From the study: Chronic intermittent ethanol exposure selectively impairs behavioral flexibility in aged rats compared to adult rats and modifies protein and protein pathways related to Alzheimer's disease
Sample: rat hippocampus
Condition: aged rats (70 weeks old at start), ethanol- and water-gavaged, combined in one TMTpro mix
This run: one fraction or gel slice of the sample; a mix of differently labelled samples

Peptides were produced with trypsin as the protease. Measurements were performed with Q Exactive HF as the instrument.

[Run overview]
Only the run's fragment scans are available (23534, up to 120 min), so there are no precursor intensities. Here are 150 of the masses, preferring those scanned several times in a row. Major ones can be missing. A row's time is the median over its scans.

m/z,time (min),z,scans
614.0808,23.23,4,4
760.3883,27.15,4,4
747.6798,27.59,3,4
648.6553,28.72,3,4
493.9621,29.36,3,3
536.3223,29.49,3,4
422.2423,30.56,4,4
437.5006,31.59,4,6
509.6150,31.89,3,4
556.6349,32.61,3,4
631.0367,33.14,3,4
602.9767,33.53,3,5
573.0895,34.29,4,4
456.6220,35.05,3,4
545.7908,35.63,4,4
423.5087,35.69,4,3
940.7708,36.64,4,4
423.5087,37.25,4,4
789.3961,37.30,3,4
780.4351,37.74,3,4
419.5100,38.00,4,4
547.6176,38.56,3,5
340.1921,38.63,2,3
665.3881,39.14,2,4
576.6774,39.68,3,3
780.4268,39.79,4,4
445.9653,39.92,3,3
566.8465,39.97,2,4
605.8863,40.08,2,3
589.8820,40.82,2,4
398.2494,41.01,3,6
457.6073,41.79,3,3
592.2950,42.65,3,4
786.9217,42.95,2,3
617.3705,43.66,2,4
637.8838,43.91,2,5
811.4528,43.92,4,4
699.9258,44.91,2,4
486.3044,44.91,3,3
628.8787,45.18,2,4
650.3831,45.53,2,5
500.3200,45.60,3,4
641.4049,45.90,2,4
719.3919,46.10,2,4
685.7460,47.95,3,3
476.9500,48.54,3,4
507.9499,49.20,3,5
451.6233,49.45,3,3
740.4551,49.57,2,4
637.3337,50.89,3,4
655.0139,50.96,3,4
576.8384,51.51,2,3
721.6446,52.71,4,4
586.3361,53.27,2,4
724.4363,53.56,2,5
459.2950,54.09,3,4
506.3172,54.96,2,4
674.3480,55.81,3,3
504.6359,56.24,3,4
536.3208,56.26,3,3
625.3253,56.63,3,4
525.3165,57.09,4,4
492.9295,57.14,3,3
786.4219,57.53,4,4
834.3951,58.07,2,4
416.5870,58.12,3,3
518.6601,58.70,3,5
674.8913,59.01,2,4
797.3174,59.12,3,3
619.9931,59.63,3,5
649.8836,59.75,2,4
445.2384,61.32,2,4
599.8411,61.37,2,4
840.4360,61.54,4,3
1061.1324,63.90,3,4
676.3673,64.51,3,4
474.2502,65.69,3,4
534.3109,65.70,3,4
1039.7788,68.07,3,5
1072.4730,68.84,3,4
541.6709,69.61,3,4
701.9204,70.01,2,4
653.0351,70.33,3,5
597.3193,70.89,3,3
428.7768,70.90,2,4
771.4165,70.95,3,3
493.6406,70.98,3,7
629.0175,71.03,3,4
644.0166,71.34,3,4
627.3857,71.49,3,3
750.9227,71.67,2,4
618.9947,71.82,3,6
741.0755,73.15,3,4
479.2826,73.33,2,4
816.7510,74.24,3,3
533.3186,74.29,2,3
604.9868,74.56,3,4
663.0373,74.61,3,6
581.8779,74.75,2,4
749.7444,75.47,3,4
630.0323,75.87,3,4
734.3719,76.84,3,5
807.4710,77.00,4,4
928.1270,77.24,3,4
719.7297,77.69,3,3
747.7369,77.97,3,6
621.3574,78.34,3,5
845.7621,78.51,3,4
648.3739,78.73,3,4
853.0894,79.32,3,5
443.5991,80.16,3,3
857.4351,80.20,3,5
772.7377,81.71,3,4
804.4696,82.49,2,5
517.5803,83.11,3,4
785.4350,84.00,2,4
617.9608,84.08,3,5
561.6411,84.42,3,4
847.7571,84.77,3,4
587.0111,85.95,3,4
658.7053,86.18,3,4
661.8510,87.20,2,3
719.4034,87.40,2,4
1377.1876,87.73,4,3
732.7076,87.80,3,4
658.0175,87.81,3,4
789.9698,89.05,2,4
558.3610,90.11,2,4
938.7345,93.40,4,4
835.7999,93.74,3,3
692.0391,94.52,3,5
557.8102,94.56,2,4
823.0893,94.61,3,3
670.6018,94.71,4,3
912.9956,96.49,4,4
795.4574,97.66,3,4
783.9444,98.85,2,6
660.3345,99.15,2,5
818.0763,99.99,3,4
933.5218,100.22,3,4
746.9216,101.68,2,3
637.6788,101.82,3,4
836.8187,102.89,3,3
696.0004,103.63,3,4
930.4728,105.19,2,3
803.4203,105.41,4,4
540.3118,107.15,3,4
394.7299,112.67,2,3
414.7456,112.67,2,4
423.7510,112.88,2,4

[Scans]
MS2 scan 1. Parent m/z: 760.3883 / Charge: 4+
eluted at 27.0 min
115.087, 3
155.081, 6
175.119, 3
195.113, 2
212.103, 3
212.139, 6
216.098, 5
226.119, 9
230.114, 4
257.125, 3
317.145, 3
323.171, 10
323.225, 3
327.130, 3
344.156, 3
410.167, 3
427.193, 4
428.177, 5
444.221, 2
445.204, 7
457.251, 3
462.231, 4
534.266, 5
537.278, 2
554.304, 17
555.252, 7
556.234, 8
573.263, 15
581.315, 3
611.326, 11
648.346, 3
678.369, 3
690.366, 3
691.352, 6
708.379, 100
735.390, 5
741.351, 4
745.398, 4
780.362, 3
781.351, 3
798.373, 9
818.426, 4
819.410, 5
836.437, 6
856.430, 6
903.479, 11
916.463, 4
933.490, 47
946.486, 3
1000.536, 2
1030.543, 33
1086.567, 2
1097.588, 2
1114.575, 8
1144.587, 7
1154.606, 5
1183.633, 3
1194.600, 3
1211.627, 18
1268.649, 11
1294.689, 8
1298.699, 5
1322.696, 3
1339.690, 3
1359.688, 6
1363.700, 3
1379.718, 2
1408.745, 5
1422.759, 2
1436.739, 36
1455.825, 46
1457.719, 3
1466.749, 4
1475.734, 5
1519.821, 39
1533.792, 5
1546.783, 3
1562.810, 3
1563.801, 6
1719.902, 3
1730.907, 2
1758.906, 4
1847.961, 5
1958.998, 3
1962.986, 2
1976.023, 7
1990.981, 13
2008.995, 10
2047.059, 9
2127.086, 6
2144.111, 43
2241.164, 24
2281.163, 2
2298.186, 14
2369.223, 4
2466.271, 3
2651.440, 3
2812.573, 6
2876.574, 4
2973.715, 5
Interpretation: QTSQQPAGPPAQQRPPPQGGPPQPGPGPQR
Confidence: very high, 99%
Runners-up: n/a
From: Synapsin-1 (Syn1, P09951)
Ion assignments:
- 155.081: internal GP
- 175.119: y1
- 195.113: internal PP
- 212.103: b2-H2O
- 216.098: internal SQ
- 226.119: internal QP
- 230.114: b2
- 257.125: internal QQ
- 317.145: b3
- 323.171: internal PPQ
- 344.156: internal SQQ
- 427.193: b4-H2O
- 428.177: b4-NH3
- 445.204: b4
- 457.251: y4
- 534.266: internal PPPQGG
- 537.278: y5-NH3
- 554.304: y5
- 555.252: b5-H2O
- 556.234: b5-NH3
- 573.263: b5
- 581.315: internal PAQQR
- 611.326: y6
- 678.369: internal PPAQQR
- 691.352: y7-NH3
- 708.379: y7
- 741.351: b7
- 780.362: b8-H2O
- 781.351: b8-NH3
- 798.373: b8
- 819.410: y8-NH3
- 836.437: y8
- 916.463: y9-NH3
- 933.490: y9
- 1030.543: y10
- 1144.587: y12
- 1359.688: b28-H2O++
- 1457.719: b14-H2O
- 1466.749: y15
- 1475.734: b14
- 1546.783: y16-NH3
- 1563.801: y16
- 1719.902: y17
- 1847.961: y18
- 1958.998: y19-NH3
- 1976.023: y19
- 1990.981: b20-H2O
- 2008.995: b20
- 2047.059: y20
- 2127.086: y21-NH3
- 2144.111: y21
- 2241.164: y22
- 2281.163: y23-NH3
- 2298.186: y23
- 2369.223: y24
- 2466.271: y25

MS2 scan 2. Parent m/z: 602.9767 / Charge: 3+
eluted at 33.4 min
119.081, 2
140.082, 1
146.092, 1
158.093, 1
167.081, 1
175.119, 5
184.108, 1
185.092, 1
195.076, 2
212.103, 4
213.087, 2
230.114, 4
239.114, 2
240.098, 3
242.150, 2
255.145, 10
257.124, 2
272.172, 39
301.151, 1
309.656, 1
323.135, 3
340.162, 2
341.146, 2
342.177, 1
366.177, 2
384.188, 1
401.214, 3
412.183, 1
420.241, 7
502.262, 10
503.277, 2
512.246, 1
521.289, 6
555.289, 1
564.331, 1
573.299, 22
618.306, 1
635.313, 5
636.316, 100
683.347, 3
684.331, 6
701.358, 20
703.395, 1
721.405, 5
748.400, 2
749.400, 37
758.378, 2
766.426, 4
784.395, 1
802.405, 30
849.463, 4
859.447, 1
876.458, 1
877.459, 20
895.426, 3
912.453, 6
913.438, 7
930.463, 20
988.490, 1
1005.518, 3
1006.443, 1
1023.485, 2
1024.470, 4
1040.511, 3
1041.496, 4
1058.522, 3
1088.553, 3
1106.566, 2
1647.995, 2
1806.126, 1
Interpretation: [TMTpro]-DTDLQQTQATEPR
Confidence: very high, 99%
Runners-up: n/a
From: Microtubule-associated protein 1A (Map1a, P34926)
Ion assignments:
- 158.093: y1-NH3
- 175.119: y1
- 212.103: internal QT-H2O
- 230.114: internal QT
- 242.150: internal LQ
- 255.145: y2-NH3
- 257.124: internal QQ
- 272.172: y2
- 301.151: internal TQA
- 342.177: y6-H2O++
- 384.188: y3-NH3
- 401.214: y3
- 420.241: b1
- 502.262: y4
- 503.277: b2-H2O
- 521.289: b2
- 555.289: y5-H2O
- 573.299: y5
- 618.306: b3-H2O
- 635.313: y11-NH3++
- 636.316: b3
- 683.347: y6-H2O
- 684.331: y6-NH3
- 701.358: y6
- 721.405: a4
- 749.400: b4
- 784.395: y7-H2O
- 802.405: y7
- 849.463: a5
- 859.447: b5-H2O
- 877.459: b5
- 912.453: y8-H2O
- 913.438: y8-NH3
- 930.463: y8
- 988.490: b6-NH3
- 1005.518: b6
- 1040.511: y9-H2O
- 1041.496: y9-NH3
- 1058.522: y9
- 1088.553: b7-H2O
- 1106.566: b7

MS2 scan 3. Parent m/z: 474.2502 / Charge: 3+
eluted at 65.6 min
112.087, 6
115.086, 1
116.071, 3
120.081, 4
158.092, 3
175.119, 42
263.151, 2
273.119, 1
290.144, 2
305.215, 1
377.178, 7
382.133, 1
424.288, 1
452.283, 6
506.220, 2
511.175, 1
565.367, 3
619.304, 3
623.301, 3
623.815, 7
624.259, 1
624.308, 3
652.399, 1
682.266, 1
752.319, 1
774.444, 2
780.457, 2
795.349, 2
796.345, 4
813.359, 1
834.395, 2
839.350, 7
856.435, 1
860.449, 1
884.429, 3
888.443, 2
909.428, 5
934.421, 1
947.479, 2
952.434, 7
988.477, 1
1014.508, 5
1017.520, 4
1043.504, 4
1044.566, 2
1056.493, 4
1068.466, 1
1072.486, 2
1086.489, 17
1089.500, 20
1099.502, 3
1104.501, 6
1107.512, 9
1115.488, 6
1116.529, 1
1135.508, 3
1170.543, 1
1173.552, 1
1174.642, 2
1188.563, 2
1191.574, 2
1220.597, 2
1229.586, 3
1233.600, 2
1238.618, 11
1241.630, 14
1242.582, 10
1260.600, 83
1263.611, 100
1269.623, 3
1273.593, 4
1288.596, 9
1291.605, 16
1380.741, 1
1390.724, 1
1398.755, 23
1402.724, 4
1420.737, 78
Interpretation: [TMTpro]-FLSQIESDR with a sodium ion in place of a proton (+21.982 Da) (unlocalised)
Confidence: high, 90%
Runners-up: n/a
From: Hexokinase-1 (Hk1, P05708)
Ion assignments:
- 112.087: immonium R-NH3
- 120.081: immonium F
- 158.092: y1-NH3
- 175.119: y1
- 273.119: y2-NH3
- 290.144: y2
- 305.215: intact tag
- 377.178: y3
- 424.288: a1
- 452.283: b1
- 511.175: y4-NH3
- 565.367: b2
- 624.259: y5-NH3
- 652.399: b3
- 752.319: y6-NH3
- 780.457: b4
- 839.350: y7-NH3
- 952.434: y8-NH3
- 1044.566: b6
- 1420.737: parent

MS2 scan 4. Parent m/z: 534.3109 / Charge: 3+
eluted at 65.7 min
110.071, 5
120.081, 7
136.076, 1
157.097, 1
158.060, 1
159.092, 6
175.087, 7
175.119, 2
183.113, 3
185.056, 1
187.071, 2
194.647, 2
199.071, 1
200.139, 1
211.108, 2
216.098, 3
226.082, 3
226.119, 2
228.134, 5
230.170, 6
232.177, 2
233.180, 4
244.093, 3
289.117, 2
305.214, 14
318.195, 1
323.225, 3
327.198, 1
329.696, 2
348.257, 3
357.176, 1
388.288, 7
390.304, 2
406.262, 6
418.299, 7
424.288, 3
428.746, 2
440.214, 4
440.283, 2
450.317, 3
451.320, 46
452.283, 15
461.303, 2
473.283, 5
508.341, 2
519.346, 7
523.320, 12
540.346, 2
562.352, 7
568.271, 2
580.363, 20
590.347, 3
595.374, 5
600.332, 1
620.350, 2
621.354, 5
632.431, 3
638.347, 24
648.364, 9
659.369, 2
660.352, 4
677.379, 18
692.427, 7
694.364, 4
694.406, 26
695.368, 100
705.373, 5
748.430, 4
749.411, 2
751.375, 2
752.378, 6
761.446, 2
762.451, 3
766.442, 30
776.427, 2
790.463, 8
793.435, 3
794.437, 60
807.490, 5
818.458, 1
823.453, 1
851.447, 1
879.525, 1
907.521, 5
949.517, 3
Interpretation: [TMTpro]-FADGVLNEK[TMTpro]
Confidence: very high, 99%
Runners-up: n/a
From: N-terminal EF-hand calcium-binding protein 2 (Necab2, F1LQY6)
Ion assignments:
- 120.081: immonium F
- 157.097: internal GV
- 187.071: internal AD
- 200.139: internal LN-CO
- 216.098: internal NE-CO
- 226.082: internal NE-H2O
- 228.134: internal LN
- 244.093: internal NE
- 305.214: intact tag
- 357.176: internal LNE
- 424.288: a1
- 451.320: y1
- 452.283: b1
- 473.283: y6-H2O++
- 523.320: b2
- 562.352: y2-H2O
- 580.363: y2
- 638.347: b3
- 677.379: y3-NH3
- 694.406: y3
- 695.368: b4
- 766.442: a5
- 776.427: b5-H2O
- 790.463: y4-NH3
- 794.437: b5
- 807.490: y4
- 879.525: a6
- 907.521: b6

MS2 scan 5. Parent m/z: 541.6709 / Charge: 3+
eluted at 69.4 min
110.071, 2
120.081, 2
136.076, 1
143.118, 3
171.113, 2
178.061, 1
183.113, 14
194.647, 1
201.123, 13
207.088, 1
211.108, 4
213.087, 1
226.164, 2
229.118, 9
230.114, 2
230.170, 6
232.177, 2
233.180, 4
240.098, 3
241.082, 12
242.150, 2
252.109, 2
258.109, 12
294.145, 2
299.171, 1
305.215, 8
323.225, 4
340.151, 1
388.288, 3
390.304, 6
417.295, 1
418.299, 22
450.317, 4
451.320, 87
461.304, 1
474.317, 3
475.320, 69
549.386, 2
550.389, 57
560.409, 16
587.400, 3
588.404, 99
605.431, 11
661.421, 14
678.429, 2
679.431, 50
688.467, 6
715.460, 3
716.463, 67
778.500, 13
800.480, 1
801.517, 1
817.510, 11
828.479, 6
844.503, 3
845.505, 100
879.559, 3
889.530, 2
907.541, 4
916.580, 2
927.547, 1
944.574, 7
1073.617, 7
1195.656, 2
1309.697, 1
Interpretation: [TMTpro]-IGLQEVEVK[TMTpro]
Confidence: very high, 99%
Runners-up: n/a
From: Complement C3 (C3, P01026)
Ion assignments:
- 143.118: internal GL-CO
- 171.113: internal GL
- 201.123: internal EV-CO
- 211.108: internal EV-H2O
- 226.164: y1++
- 229.118: internal EV
- 230.114: internal QE-CO
- 240.098: internal QE-H2O
- 242.150: internal LQ
- 258.109: internal QE
- 299.171: internal GLQ
- 305.215: intact tag
- 390.304: a1
- 418.299: b1
- 451.320: y1
- 475.320: b2
- 550.389: y2
- 560.409: a3
- 588.404: b3
- 661.421: y3-H2O
- 679.431: y3
- 688.467: a4
- 716.463: b4
- 778.500: y4
- 817.510: a5
- 828.479: b5-NH3
- 845.505: b5
- 889.530: y5-H2O
- 907.541: y5
- 916.580: a6
- 927.547: b6-NH3
- 944.574: b6
- 1073.617: b7

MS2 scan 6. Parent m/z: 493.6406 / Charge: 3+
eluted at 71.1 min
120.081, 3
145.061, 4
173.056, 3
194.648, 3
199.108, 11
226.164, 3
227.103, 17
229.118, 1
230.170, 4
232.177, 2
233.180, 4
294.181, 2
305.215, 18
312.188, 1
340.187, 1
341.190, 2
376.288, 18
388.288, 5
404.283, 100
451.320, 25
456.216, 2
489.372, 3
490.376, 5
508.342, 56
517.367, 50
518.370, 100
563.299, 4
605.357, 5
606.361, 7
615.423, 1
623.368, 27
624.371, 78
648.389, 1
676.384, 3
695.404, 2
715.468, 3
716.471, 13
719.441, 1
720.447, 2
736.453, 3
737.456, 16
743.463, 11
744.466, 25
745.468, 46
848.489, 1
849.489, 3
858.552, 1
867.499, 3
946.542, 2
Interpretation: [TMTpro]-VIPELN[Deamidated]GK[TMTpro]
Confidence: very high, 99%
Runners-up: n/a
From: Glyceraldehyde-3-phosphate dehydrogenase (Gapdh, P04797) (or a close relative)
Ion assignments:
- 145.061: internal N[Deamidated]G-CO
- 173.056: internal N[Deamidated]G
- 199.108: internal PE-CO
- 226.164: y1++
- 227.103: internal PE
- 229.118: internal LN[Deamidated]
- 305.215: intact tag
- 312.188: y3++
- 340.187: internal IPE
- 376.288: a1
- 404.283: b1
- 451.320: y1
- 489.372: a2
- 508.342: y2
- 517.367: b2
- 605.357: y3-H2O
- 623.368: y3
- 715.468: a4
- 736.453: y4
- 743.463: b4

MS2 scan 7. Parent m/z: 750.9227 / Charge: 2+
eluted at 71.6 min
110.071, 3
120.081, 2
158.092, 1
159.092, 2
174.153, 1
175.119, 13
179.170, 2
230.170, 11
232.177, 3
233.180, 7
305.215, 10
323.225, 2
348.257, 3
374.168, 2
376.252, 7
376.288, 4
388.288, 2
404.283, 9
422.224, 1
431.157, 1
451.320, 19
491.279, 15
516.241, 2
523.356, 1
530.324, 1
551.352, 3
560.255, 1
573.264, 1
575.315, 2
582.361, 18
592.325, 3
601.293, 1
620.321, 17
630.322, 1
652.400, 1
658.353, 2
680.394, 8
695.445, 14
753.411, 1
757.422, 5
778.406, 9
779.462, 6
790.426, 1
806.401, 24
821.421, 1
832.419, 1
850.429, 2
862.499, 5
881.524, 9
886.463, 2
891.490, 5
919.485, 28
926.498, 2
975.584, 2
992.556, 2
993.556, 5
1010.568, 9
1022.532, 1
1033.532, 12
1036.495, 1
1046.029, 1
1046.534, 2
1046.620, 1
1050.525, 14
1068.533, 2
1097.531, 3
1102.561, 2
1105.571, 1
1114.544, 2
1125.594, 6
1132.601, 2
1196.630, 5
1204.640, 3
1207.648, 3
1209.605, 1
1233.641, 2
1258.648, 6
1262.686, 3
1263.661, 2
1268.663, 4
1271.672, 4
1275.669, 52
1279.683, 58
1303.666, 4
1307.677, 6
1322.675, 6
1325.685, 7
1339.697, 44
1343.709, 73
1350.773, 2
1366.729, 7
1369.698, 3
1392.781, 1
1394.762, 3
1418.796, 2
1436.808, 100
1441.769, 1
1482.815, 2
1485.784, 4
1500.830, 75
Interpretation: [TMTpro]-ADEWLMK[TMTpro]
Confidence: very high, 99%
Runners-up: n/a
From: Myosin-10 (Myh10, Q9JLT0) (or a close relative)
Ion assignments:
- 159.092: immonium W
- 305.215: intact tag
- 348.257: a1
- 376.252: b1
- 431.157: internal DEW
- 451.320: y1
- 491.279: b2
- 560.255: internal EWLM
- 582.361: y2
- 592.325: a3
- 620.321: b3
- 695.445: y3
- 778.406: a4
- 806.401: b4
- 881.524: y4
- 891.490: a5
- 919.485: b5
- 992.556: y5-H2O
- 1010.568: y5
- 1022.532: a6
- 1050.525: b6
- 1125.594: y6
- 1500.830: parent
Probably mixed in: [TMTpro]-VFEVM[Oxidation]LATDR [z=2] - y1 175.119, b2 551.352, y5 575.315, b3 680.394, b4 779.462, y7 821.421, b5 926.498, y9 1097.531

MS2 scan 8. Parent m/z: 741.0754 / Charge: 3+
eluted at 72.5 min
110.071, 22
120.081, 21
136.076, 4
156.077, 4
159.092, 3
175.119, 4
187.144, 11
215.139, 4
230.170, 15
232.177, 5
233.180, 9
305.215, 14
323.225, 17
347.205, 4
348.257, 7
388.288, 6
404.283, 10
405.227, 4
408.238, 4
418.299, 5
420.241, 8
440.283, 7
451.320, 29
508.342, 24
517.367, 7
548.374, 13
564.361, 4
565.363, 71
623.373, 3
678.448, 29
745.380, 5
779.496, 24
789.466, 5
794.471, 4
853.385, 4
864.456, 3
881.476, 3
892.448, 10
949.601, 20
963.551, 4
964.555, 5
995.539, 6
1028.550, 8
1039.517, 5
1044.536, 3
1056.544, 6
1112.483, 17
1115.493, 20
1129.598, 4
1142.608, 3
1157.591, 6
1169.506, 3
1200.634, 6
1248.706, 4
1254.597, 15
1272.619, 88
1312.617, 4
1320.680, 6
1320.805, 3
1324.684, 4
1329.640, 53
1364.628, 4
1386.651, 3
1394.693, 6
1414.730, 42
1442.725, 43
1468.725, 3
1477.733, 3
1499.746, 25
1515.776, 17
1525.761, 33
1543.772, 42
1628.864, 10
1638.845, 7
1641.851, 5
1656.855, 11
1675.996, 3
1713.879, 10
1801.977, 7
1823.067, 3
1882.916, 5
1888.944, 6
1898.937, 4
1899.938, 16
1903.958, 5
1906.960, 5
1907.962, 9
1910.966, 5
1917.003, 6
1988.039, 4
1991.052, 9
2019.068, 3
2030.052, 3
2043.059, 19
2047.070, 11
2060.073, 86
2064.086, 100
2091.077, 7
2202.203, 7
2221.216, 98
Interpretation: [TMTpro]-DREGFFTN[Deamidated]GLTLGGK[TMTpro]
Confidence: very high, 99%
Runners-up: n/a
From: Profilin-2 (Pfn2, Q9EPC6)
Ion assignments:
- 120.081: immonium F
- 187.144: internal LT-CO
- 215.139: internal LT
- 305.215: intact tag
- 420.241: b1
- 451.320: y1
- 508.342: y2
- 565.363: y3
- 678.448: y4
- 745.380: b4-NH3
- 779.496: y5
- 892.448: b5-NH3
- 949.601: y7
- 1028.550: a6
- 1039.517: b6-NH3
- 1056.544: b6
- 1129.598: a7
- 1157.591: b7
- 1254.597: b8-H2O
- 1272.619: b8
- 1312.617: b9-NH3
- 1329.640: b9
- 1414.730: a10
- 1442.725: b10
- 1515.776: a11
- 1525.761: b11-H2O
- 1543.772: b11
- 1628.864: y13-NH3
- 1638.845: b12-H2O
- 1656.855: b12
- 1713.879: b13
- 1801.977: y14
- 2221.216: parent

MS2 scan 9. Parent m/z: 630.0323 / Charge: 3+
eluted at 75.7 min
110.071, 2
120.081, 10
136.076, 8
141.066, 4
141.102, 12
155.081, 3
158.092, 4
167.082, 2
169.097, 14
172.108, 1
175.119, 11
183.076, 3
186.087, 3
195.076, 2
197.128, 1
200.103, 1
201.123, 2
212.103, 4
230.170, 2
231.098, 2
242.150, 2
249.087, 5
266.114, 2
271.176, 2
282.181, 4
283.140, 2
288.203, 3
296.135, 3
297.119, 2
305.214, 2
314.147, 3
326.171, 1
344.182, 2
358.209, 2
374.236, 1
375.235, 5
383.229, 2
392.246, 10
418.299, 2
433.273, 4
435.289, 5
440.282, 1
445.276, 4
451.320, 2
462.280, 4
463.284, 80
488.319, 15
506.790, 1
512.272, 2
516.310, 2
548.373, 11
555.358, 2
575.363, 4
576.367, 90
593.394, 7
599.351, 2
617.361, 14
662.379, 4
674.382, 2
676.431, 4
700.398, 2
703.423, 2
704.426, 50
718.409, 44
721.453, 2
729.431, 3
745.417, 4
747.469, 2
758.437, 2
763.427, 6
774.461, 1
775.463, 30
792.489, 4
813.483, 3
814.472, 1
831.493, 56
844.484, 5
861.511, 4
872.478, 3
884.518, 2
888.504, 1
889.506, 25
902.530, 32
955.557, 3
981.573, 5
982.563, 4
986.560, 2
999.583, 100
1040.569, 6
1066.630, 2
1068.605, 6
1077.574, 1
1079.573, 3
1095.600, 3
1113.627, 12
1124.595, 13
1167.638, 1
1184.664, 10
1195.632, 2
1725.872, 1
Interpretation: [TMTpro]-SAIQANPALTELSLR
Confidence: very high, 99%
Runners-up: n/a
From: Ribonuclease inhibitor (Rnh1, P29315)
Ion assignments:
- 141.102: internal PA-CO
- 158.092: y1-NH3
- 169.097: internal PA
- 172.108: internal QA-CO
- 175.119: y1
- 186.087: internal AN
- 200.103: internal QA
- 201.123: internal LS
- 212.103: internal NP
- 231.098: internal TE
- 242.150: internal IQ
- 271.176: y2-NH3
- 282.181: internal PAL
- 283.140: internal ANP
- 288.203: y2
- 305.214: intact tag
- 314.147: internal QAN
- 326.171: internal LTE-H2O
- 344.182: internal LTE
- 358.209: y3-NH3
- 375.235: y3
- 383.229: internal PALT
- 392.246: b1
- 435.289: a2
- 445.276: b2-H2O
- 463.284: b2
- 488.319: y4
- 512.272: internal PALTE
- 548.373: a3
- 576.367: b3
- 599.351: y5-H2O
- 617.361: y5
- 676.431: a4
- 700.398: y6-H2O
- 704.426: b4
- 718.409: y6
- 747.469: a5
- 758.437: b5-NH3
- 775.463: b5
- 813.483: y7-H2O
- 814.472: y7-NH3
- 831.493: y7
- 861.511: a6
- 872.478: b6-NH3
- 884.518: y8-H2O
- 889.506: b6
- 902.530: y8
- 981.573: y9-H2O
- 982.563: y9-NH3
- 986.560: b7
- 999.583: y9
- 1040.569: b8-NH3
- 1113.627: y10
- 1167.638: y11-NH3
- 1184.664: y11

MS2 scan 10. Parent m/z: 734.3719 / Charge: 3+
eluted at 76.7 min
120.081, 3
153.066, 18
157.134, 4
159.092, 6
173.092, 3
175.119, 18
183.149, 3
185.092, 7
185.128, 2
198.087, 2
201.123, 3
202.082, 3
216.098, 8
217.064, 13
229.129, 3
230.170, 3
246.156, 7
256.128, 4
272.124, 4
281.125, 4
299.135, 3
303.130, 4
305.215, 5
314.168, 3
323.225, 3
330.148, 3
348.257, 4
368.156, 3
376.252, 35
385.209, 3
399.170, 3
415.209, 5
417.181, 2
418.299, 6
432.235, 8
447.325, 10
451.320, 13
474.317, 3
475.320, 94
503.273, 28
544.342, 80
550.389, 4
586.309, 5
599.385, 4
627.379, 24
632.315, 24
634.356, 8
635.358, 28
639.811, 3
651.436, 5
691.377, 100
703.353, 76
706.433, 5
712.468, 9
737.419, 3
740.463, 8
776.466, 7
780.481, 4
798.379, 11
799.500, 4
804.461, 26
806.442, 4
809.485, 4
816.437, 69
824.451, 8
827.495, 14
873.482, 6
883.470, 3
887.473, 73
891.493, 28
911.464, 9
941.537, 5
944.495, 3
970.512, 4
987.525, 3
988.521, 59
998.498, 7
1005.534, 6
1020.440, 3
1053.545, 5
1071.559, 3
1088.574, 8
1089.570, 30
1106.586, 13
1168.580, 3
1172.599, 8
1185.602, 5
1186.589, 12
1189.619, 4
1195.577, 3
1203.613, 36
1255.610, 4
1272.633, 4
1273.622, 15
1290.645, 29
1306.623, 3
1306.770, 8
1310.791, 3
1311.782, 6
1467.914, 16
Interpretation: [TMTpro]-AVC[Carbamidomethyl]M[Dioxidation]LSNTTAIAEAWAR
Confidence: high, 90%
Runners-up: n/a
From: Tubulin alpha-1A chain (Tuba1a, P68370) (or a close relative)
Ion assignments:
- 157.134: internal AI-CO
- 159.092: immonium W
- 173.092: internal TA
- 175.119: y1
- 185.128: internal AI
- 198.087: internal NT-H2O
- 201.123: internal LS
- 202.082: internal SN
- 216.098: internal NT
- 229.129: y2-NH3
- 246.156: y2
- 272.124: internal AEA
- 303.130: internal SNT
- 305.215: intact tag
- 314.168: internal IAE
- 348.257: a1
- 376.252: b1
- 385.209: internal AIAE
- 415.209: y3-NH3
- 432.235: y3
- 447.325: a2
- 475.320: b2
- 503.273: y4
- 632.315: y5
- 703.353: y6
- 798.379: b4
- 816.437: y7
- 883.470: a5
- 887.473: y8
- 911.464: b5
- 970.512: y9-H2O
- 988.521: y9
- 998.498: b6
- 1071.559: y10-H2O
- 1089.570: y10
- 1185.602: y11-H2O
- 1186.589: y11-NH3
- 1195.577: b8-H2O
- 1203.613: y11
- 1272.633: y12-H2O
- 1273.622: y12-NH3
- 1290.645: y12

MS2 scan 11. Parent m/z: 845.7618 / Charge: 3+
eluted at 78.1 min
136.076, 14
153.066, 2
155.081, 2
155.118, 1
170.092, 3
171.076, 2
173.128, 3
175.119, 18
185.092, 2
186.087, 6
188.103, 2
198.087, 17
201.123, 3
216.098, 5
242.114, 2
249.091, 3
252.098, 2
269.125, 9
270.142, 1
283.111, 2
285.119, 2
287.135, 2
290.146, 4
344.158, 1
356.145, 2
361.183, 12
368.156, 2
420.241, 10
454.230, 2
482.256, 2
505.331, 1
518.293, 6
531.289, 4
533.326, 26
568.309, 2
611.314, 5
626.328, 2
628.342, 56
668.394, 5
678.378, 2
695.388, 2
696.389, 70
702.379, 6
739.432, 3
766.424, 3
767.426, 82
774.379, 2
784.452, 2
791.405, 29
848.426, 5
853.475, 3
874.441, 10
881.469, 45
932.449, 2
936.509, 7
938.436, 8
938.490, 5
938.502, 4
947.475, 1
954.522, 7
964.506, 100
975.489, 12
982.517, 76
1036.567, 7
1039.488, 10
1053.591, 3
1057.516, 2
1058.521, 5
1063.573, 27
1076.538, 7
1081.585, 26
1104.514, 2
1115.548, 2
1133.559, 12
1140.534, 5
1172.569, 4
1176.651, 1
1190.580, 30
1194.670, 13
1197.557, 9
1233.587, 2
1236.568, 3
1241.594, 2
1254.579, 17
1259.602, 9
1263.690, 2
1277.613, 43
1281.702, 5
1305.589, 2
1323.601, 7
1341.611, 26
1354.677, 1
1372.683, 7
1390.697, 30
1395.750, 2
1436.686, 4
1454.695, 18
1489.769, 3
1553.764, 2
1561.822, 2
Interpretation: [TMTpro]-DLYANTVLSGGTTM[Oxidation]YPGIADR
Confidence: very high, 99%
Runners-up: n/a
From: Actin, cytoplasmic 1 (Actb, P60711) (or a close relative)
Ion assignments:
- 136.076: immonium Y
- 155.081: internal PG
- 173.128: internal TV-CO
- 175.119: y1
- 186.087: internal AN
- 188.103: internal NT-CO
- 198.087: internal NT-H2O
- 201.123: internal TV
- 216.098: internal NT
- 249.091: internal TM[Oxidation]
- 269.125: internal ANT-H2O
- 287.135: internal ANT
- 290.146: y2
- 344.158: y3-NH3
- 361.183: y3
- 420.241: b1
- 454.230: internal PGIAD
- 505.331: a2
- 531.289: y5
- 533.326: b2
- 611.314: y6-NH3
- 628.342: y6
- 668.394: a3
- 678.378: b3-H2O
- 696.389: b3
- 739.432: a4
- 767.426: b4
- 774.379: y7-NH3
- 791.405: y7
- 853.475: a5
- 874.441: y8-CH4SO
- 881.469: b5
- 938.436: y8
- 954.522: a6
- 964.506: b6-H2O
- 975.489: y9-CH4SO
- 982.517: b6
- 1039.488: y9
- 1053.591: a7
- 1058.521: y20++
- 1063.573: b7-H2O
- 1076.538: y10-CH4SO
- 1081.585: b7
- 1133.559: y11-CH4SO
- 1140.534: y10
- 1176.651: b8-H2O
- 1190.580: y12-CH4SO
- 1194.670: b8
- 1197.557: y11
- 1236.568: y12-H2O
- 1254.579: y12
- 1263.690: b9-H2O
- 1277.613: y13-CH4SO
- 1281.702: b9
- 1323.601: y13-H2O
- 1341.611: y13
- 1390.697: y14-CH4SO
- 1395.750: b11
- 1436.686: y14-H2O
- 1454.695: y14
- 1489.769: y15-CH4SO
- 1553.764: y15

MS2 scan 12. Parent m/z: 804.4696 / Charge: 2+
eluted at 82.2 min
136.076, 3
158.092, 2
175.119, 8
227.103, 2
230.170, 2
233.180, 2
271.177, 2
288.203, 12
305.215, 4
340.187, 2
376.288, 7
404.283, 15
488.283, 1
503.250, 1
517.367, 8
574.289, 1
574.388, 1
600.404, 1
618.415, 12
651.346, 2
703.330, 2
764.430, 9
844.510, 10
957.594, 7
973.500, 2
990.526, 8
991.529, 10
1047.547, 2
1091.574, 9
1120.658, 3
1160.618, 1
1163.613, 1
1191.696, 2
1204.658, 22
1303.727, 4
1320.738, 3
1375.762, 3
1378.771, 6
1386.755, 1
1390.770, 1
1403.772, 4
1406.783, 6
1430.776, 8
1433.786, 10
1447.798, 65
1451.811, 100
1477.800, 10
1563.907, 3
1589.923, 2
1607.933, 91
Interpretation: [TMTpro]-VLTPELYAELR
Confidence: very high, 99%
Runners-up: n/a
From: Creatine kinase B-type (Ckb, P07335)
Ion assignments:
- 136.076: immonium Y
- 158.092: y1-NH3
- 175.119: y1
- 271.177: y2-NH3
- 288.203: y2
- 305.215: intact tag
- 340.187: internal PEL
- 376.288: a1
- 404.283: b1
- 488.283: y4
- 503.250: internal PELY
- 517.367: b2
- 574.289: internal PELYA
- 600.404: b3-H2O
- 618.415: b3
- 651.346: y5
- 703.330: internal PELYAE
- 764.430: y6
- 844.510: b5
- 957.594: b6
- 973.500: y8-NH3
- 990.526: y8
- 1091.574: y9
- 1120.658: b7
- 1191.696: b8
- 1204.658: y10
- 1320.738: b9
- 1607.933: parent

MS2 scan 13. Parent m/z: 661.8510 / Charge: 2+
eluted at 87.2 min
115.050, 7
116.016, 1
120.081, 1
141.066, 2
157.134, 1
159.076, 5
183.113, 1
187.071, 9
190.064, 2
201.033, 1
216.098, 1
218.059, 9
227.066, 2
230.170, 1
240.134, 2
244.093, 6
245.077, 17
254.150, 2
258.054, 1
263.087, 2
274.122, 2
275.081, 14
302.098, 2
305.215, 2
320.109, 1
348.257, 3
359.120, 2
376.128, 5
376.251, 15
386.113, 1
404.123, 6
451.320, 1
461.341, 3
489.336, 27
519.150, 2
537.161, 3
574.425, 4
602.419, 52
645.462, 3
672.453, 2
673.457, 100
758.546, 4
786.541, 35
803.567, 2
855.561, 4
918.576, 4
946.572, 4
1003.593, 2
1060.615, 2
Interpretation: [TMTpro]-ALLALC[Carbamidomethyl]GGED
Confidence: very high, 99%
Runners-up: n/a
From: Annexin A6 (Anxa6, P48037)
Ion assignments:
- 115.050: internal GG
- 159.076: internal GE-CO
- 187.071: internal GE
- 190.064: internal C[Carbamidomethyl]G-CO
- 218.059: internal C[Carbamidomethyl]G
- 244.093: internal GGE
- 245.077: y2-H2O
- 263.087: y2
- 274.122: internal LC[Carbamidomethyl]
- 275.081: internal C[Carbamidomethyl]GG
- 302.098: y3-H2O
- 305.215: intact tag
- 320.109: y3
- 348.257: a1
- 359.120: y4-H2O
- 376.251: b1
- 404.123: internal C[Carbamidomethyl]GGE
- 461.341: a2
- 489.336: b2
- 519.150: y5-H2O
- 537.161: y5
- 574.425: a3
- 602.419: b3
- 645.462: a4
- 673.457: b4
- 758.546: a5
- 786.541: b5
- 918.576: a6
- 946.572: b6
- 1003.593: b7
- 1060.615: b8

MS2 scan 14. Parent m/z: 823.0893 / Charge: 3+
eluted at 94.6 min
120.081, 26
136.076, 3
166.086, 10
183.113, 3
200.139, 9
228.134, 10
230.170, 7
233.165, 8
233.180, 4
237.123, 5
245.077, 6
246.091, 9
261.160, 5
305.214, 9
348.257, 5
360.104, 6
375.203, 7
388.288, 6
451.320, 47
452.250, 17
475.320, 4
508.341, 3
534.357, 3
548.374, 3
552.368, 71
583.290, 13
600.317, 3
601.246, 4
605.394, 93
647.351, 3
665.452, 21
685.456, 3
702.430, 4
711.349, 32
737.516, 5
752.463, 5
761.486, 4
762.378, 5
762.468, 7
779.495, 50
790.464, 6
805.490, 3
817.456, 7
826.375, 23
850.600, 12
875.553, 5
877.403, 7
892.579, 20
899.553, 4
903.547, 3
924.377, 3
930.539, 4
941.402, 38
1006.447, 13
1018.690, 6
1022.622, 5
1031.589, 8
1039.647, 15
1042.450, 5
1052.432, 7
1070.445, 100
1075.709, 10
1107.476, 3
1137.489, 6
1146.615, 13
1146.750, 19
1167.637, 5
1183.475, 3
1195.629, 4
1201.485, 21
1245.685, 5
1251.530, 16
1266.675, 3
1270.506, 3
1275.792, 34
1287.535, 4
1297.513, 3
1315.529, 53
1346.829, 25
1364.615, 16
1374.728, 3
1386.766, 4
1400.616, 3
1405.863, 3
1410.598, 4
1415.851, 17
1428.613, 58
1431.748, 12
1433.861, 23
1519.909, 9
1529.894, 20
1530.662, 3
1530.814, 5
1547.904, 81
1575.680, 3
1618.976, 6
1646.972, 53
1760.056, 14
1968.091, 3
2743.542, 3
Interpretation: [TMTpro]-M[Oxidation]MQDDEMNIFINLTK[TMTpro]
Confidence: high, 95%
Runners-up: n/a
From: Dual specificity calcium/calmodulin-dependent 3',5'-cyclic nucleotide phosphodiesterase 1B (Pde1b, Q01066)
Ion assignments:
- 120.081: immonium F
- 200.139: internal NI-CO
- 228.134: internal NI
- 233.165: internal IF-CO
- 245.077: internal DE
- 246.091: internal MN
- 261.160: internal IF
- 305.214: intact tag
- 360.104: internal DDE
- 375.203: internal NIF
- 451.320: y1
- 452.250: b1
- 534.357: y2-H2O
- 552.368: y2
- 583.290: b2
- 647.351: b3-CH4SO
- 665.452: y3
- 711.349: b3
- 761.486: y4-H2O
- 762.378: b4-CH4SO
- 762.468: y4-NH3
- 779.495: y4
- 826.375: b4
- 875.553: y5-NH3
- 877.403: b5-CH4SO
- 892.579: y5
- 924.377: b5-NH3
- 941.402: b5
- 1006.447: b6-CH4SO
- 1022.622: y6-NH3
- 1039.647: y6
- 1042.450: a6
- 1052.432: b6-H2O
- 1070.445: b6
- 1137.489: b7-CH4SO
- 1183.475: b7-H2O
- 1201.485: b7
- 1251.530: b8-CH4SO
- 1287.535: a8
- 1297.513: b8-H2O
- 1315.529: b8
- 1364.615: b9-CH4SO
- 1400.616: a9
- 1410.598: b9-H2O
- 1428.613: b9
- 1575.680: b10

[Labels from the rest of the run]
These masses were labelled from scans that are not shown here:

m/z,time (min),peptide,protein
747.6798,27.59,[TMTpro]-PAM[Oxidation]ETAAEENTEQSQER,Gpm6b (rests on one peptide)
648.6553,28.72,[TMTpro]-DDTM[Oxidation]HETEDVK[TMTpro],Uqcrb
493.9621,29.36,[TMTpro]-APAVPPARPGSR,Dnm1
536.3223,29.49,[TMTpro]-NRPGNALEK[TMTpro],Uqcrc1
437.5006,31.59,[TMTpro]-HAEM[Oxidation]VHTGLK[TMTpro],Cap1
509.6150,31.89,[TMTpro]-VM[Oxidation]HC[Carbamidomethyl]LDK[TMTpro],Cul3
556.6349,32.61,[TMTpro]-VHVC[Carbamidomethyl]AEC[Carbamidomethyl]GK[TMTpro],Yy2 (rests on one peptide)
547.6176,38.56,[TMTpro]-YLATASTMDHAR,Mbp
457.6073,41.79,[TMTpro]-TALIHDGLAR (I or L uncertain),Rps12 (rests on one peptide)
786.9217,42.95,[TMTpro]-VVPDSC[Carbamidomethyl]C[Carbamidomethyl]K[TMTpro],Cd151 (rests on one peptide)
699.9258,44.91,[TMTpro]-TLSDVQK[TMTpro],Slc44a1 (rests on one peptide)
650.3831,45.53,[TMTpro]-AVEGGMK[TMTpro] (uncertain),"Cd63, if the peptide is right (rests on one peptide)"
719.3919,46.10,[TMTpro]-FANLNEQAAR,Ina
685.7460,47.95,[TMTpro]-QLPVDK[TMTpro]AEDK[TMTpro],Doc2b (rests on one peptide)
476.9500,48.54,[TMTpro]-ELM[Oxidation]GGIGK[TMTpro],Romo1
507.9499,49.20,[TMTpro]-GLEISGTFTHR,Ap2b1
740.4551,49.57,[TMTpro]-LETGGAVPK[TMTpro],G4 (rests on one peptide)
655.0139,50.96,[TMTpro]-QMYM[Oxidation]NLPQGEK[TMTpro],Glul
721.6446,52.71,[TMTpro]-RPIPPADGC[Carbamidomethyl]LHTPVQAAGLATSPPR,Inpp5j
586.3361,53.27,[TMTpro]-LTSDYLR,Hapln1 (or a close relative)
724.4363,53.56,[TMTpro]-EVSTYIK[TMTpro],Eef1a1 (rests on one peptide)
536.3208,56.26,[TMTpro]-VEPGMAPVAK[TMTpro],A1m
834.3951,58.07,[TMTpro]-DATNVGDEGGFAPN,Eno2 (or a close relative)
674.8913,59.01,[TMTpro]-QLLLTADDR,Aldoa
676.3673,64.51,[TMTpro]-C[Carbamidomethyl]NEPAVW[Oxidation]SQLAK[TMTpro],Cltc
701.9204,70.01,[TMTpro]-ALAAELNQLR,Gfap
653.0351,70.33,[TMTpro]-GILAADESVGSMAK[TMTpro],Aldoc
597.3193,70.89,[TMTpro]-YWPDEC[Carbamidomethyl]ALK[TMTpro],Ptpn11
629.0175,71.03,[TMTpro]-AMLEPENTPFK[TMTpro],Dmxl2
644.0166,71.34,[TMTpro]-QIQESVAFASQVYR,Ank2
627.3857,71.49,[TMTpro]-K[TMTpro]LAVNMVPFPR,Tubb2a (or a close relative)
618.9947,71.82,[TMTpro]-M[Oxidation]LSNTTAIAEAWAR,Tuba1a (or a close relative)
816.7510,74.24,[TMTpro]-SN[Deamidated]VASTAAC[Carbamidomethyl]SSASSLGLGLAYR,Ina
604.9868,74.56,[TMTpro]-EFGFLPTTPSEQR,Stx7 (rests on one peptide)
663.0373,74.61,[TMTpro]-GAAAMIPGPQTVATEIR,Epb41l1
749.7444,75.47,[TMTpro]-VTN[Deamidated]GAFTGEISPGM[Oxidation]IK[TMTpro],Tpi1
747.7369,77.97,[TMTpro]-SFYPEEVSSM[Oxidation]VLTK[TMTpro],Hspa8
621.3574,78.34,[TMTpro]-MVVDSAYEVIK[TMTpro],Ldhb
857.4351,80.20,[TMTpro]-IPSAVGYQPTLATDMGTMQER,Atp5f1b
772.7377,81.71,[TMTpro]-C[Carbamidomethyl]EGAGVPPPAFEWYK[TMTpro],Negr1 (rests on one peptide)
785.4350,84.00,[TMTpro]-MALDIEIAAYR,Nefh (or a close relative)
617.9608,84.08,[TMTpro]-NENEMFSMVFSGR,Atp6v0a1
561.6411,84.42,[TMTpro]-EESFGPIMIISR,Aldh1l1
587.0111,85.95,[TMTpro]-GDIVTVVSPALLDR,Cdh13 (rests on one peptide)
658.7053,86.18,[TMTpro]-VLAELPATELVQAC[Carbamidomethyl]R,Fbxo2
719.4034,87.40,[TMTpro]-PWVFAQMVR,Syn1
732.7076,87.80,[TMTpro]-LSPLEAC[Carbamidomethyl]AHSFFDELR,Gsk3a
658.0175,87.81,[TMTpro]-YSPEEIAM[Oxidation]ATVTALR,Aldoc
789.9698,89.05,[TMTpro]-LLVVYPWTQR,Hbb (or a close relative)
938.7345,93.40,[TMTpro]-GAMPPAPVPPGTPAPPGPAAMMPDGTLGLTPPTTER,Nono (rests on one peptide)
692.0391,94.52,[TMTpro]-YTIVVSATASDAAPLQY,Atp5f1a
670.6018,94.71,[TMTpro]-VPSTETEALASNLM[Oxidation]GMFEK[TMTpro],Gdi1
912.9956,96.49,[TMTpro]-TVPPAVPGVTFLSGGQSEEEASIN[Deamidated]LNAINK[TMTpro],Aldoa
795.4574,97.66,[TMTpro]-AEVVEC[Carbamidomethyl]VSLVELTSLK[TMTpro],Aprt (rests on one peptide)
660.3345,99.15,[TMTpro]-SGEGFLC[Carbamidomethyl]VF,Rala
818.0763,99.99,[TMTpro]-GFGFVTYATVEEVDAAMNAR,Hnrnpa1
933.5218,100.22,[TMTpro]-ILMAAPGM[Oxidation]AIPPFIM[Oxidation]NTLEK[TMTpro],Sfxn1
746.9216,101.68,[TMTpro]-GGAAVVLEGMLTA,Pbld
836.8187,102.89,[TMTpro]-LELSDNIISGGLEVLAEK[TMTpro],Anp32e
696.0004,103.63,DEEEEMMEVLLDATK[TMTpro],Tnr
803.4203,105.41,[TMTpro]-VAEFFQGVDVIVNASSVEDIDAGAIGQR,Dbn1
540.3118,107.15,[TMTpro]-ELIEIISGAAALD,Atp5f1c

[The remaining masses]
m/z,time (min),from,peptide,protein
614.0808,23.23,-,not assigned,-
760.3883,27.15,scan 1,QTSQQPAGPPAQQRPPPQGGPPQPGPGPQR,Syn1
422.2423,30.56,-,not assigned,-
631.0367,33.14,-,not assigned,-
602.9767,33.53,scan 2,[TMTpro]-DTDLQQTQATEPR,Map1a
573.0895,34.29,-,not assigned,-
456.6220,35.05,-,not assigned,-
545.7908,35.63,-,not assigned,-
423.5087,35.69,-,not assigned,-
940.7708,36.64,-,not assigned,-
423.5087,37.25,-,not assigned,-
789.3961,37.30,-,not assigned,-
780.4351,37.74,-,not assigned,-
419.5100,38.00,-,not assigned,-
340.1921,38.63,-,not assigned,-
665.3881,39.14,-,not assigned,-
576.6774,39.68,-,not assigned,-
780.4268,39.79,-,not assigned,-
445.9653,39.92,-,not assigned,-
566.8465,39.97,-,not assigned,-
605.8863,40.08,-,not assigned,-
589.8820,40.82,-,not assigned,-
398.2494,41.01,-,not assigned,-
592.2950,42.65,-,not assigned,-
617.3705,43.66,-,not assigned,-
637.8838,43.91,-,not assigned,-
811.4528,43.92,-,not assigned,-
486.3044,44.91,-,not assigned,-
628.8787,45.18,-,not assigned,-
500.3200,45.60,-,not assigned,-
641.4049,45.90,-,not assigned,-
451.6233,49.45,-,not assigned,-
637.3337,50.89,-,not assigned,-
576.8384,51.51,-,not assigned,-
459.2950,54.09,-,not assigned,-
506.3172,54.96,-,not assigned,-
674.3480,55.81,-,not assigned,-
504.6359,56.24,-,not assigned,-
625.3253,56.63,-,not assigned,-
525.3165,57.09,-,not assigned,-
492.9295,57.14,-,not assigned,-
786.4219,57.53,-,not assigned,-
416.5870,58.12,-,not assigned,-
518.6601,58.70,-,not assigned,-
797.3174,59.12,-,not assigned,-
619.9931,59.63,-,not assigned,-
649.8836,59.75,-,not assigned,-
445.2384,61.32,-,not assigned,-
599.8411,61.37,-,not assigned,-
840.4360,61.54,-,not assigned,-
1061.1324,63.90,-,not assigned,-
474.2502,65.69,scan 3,[TMTpro]-FLSQIESDR with a sodium ion in place of a proton (+21.982 Da) (unlocalised),Hk1
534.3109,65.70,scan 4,[TMTpro]-FADGVLNEK[TMTpro],Necab2
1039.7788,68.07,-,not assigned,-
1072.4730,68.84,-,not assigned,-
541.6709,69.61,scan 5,[TMTpro]-IGLQEVEVK[TMTpro],C3
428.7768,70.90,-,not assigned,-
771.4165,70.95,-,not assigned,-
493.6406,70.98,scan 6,[TMTpro]-VIPELN[Deamidated]GK[TMTpro],Gapdh (or a close relative)
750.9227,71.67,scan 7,[TMTpro]-ADEWLMK[TMTpro],Myh10 (or a close relative)
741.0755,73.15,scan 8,[TMTpro]-DREGFFTN[Deamidated]GLTLGGK[TMTpro],Pfn2
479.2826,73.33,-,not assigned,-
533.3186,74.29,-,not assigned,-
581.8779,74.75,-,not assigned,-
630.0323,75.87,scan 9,[TMTpro]-SAIQANPALTELSLR,Rnh1
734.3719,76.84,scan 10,[TMTpro]-AVC[Carbamidomethyl]M[Dioxidation]LSNTTAIAEAWAR,Tuba1a (or a close relative)
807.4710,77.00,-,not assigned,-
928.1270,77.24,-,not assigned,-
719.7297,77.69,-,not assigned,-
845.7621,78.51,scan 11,[TMTpro]-DLYANTVLSGGTTM[Oxidation]YPGIADR,Actb (or a close relative)
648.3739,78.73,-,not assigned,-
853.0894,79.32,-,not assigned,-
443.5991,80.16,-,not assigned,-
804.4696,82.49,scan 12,[TMTpro]-VLTPELYAELR,Ckb
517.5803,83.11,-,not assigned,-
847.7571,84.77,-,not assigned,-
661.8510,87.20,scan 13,[TMTpro]-ALLALC[Carbamidomethyl]GGED,Anxa6
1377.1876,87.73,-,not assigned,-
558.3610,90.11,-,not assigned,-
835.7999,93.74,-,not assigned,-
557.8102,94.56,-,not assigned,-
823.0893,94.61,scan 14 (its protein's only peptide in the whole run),[TMTpro]-M[Oxidation]MQDDEMNIFINLTK[TMTpro],Pde1b (rests on one peptide)
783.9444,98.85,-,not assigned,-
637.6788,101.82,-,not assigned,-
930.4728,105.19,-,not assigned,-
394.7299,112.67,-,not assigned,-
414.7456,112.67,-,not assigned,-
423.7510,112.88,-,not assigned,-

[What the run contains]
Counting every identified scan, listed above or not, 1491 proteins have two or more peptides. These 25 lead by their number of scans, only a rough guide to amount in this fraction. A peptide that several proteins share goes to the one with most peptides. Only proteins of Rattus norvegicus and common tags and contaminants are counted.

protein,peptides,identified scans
"Actin, cytoplasmic 1 (Actb, P60711)",13,78
"Clathrin heavy chain 1 (Cltc, P11442)",38,61
"ATP synthase F(1) complex catalytic subunit beta, mitochondrial (Atp5f1b, P10719)",20,52
"Tubulin beta-2A chain (Tubb2a, P85108)",18,51
"ATP synthase F(1) complex subunit alpha, mitochondrial (Atp5f1a, P15999)",17,47
"Glyceraldehyde-3-phosphate dehydrogenase (Gapdh, P04797)",19,44
"Cytoplasmic dynein 1 heavy chain 1 (Dync1h1, P38650)",34,43
"Fructose-bisphosphate aldolase C (Aldoc, P09117)",7,42
"Sodium/potassium-transporting ATPase subunit alpha-3 (Atp1a3, P06687)",26,41
"Spectrin beta chain (Sptbn1, A6JQC5)",25,40
"Gamma-enolase (Eno2, P07323)",15,39
"Heat shock cognate 71 kDa protein (Hspa8, P63018)",11,38
"Microtubule-associated protein 2 (Map2, P15146)",23,36
"Myelin proteolipid protein (Plp1, P60203)",9,36
"Spectrin alpha chain, non-erythrocytic 1 (Sptan1, P16086)",25,33
"Pyruvate kinase PKM (Pkm, P11980)",17,32
"Tubulin alpha-1A chain (Tuba1a, P68370) (or a close relative)",15,28
"Synapsin-1 (Syn1, P09951)",13,28
"L-lactate dehydrogenase B chain (Ldhb, P42123)",9,28
"Dihydropyrimidinase-related protein 2 (Dpysl2, P47942)",8,27
"Septin-7 (Septin7, Q9WVC0)",6,27
"Ankyrin 2 (Ank2, F1M5N3)",16,26
"Microtubule-associated protein 1A (Map1a, P34926)",13,25
"Myelin basic protein (Mbp, P02688)",6,25
"Protein bassoon (Bsn, O88778)",15,23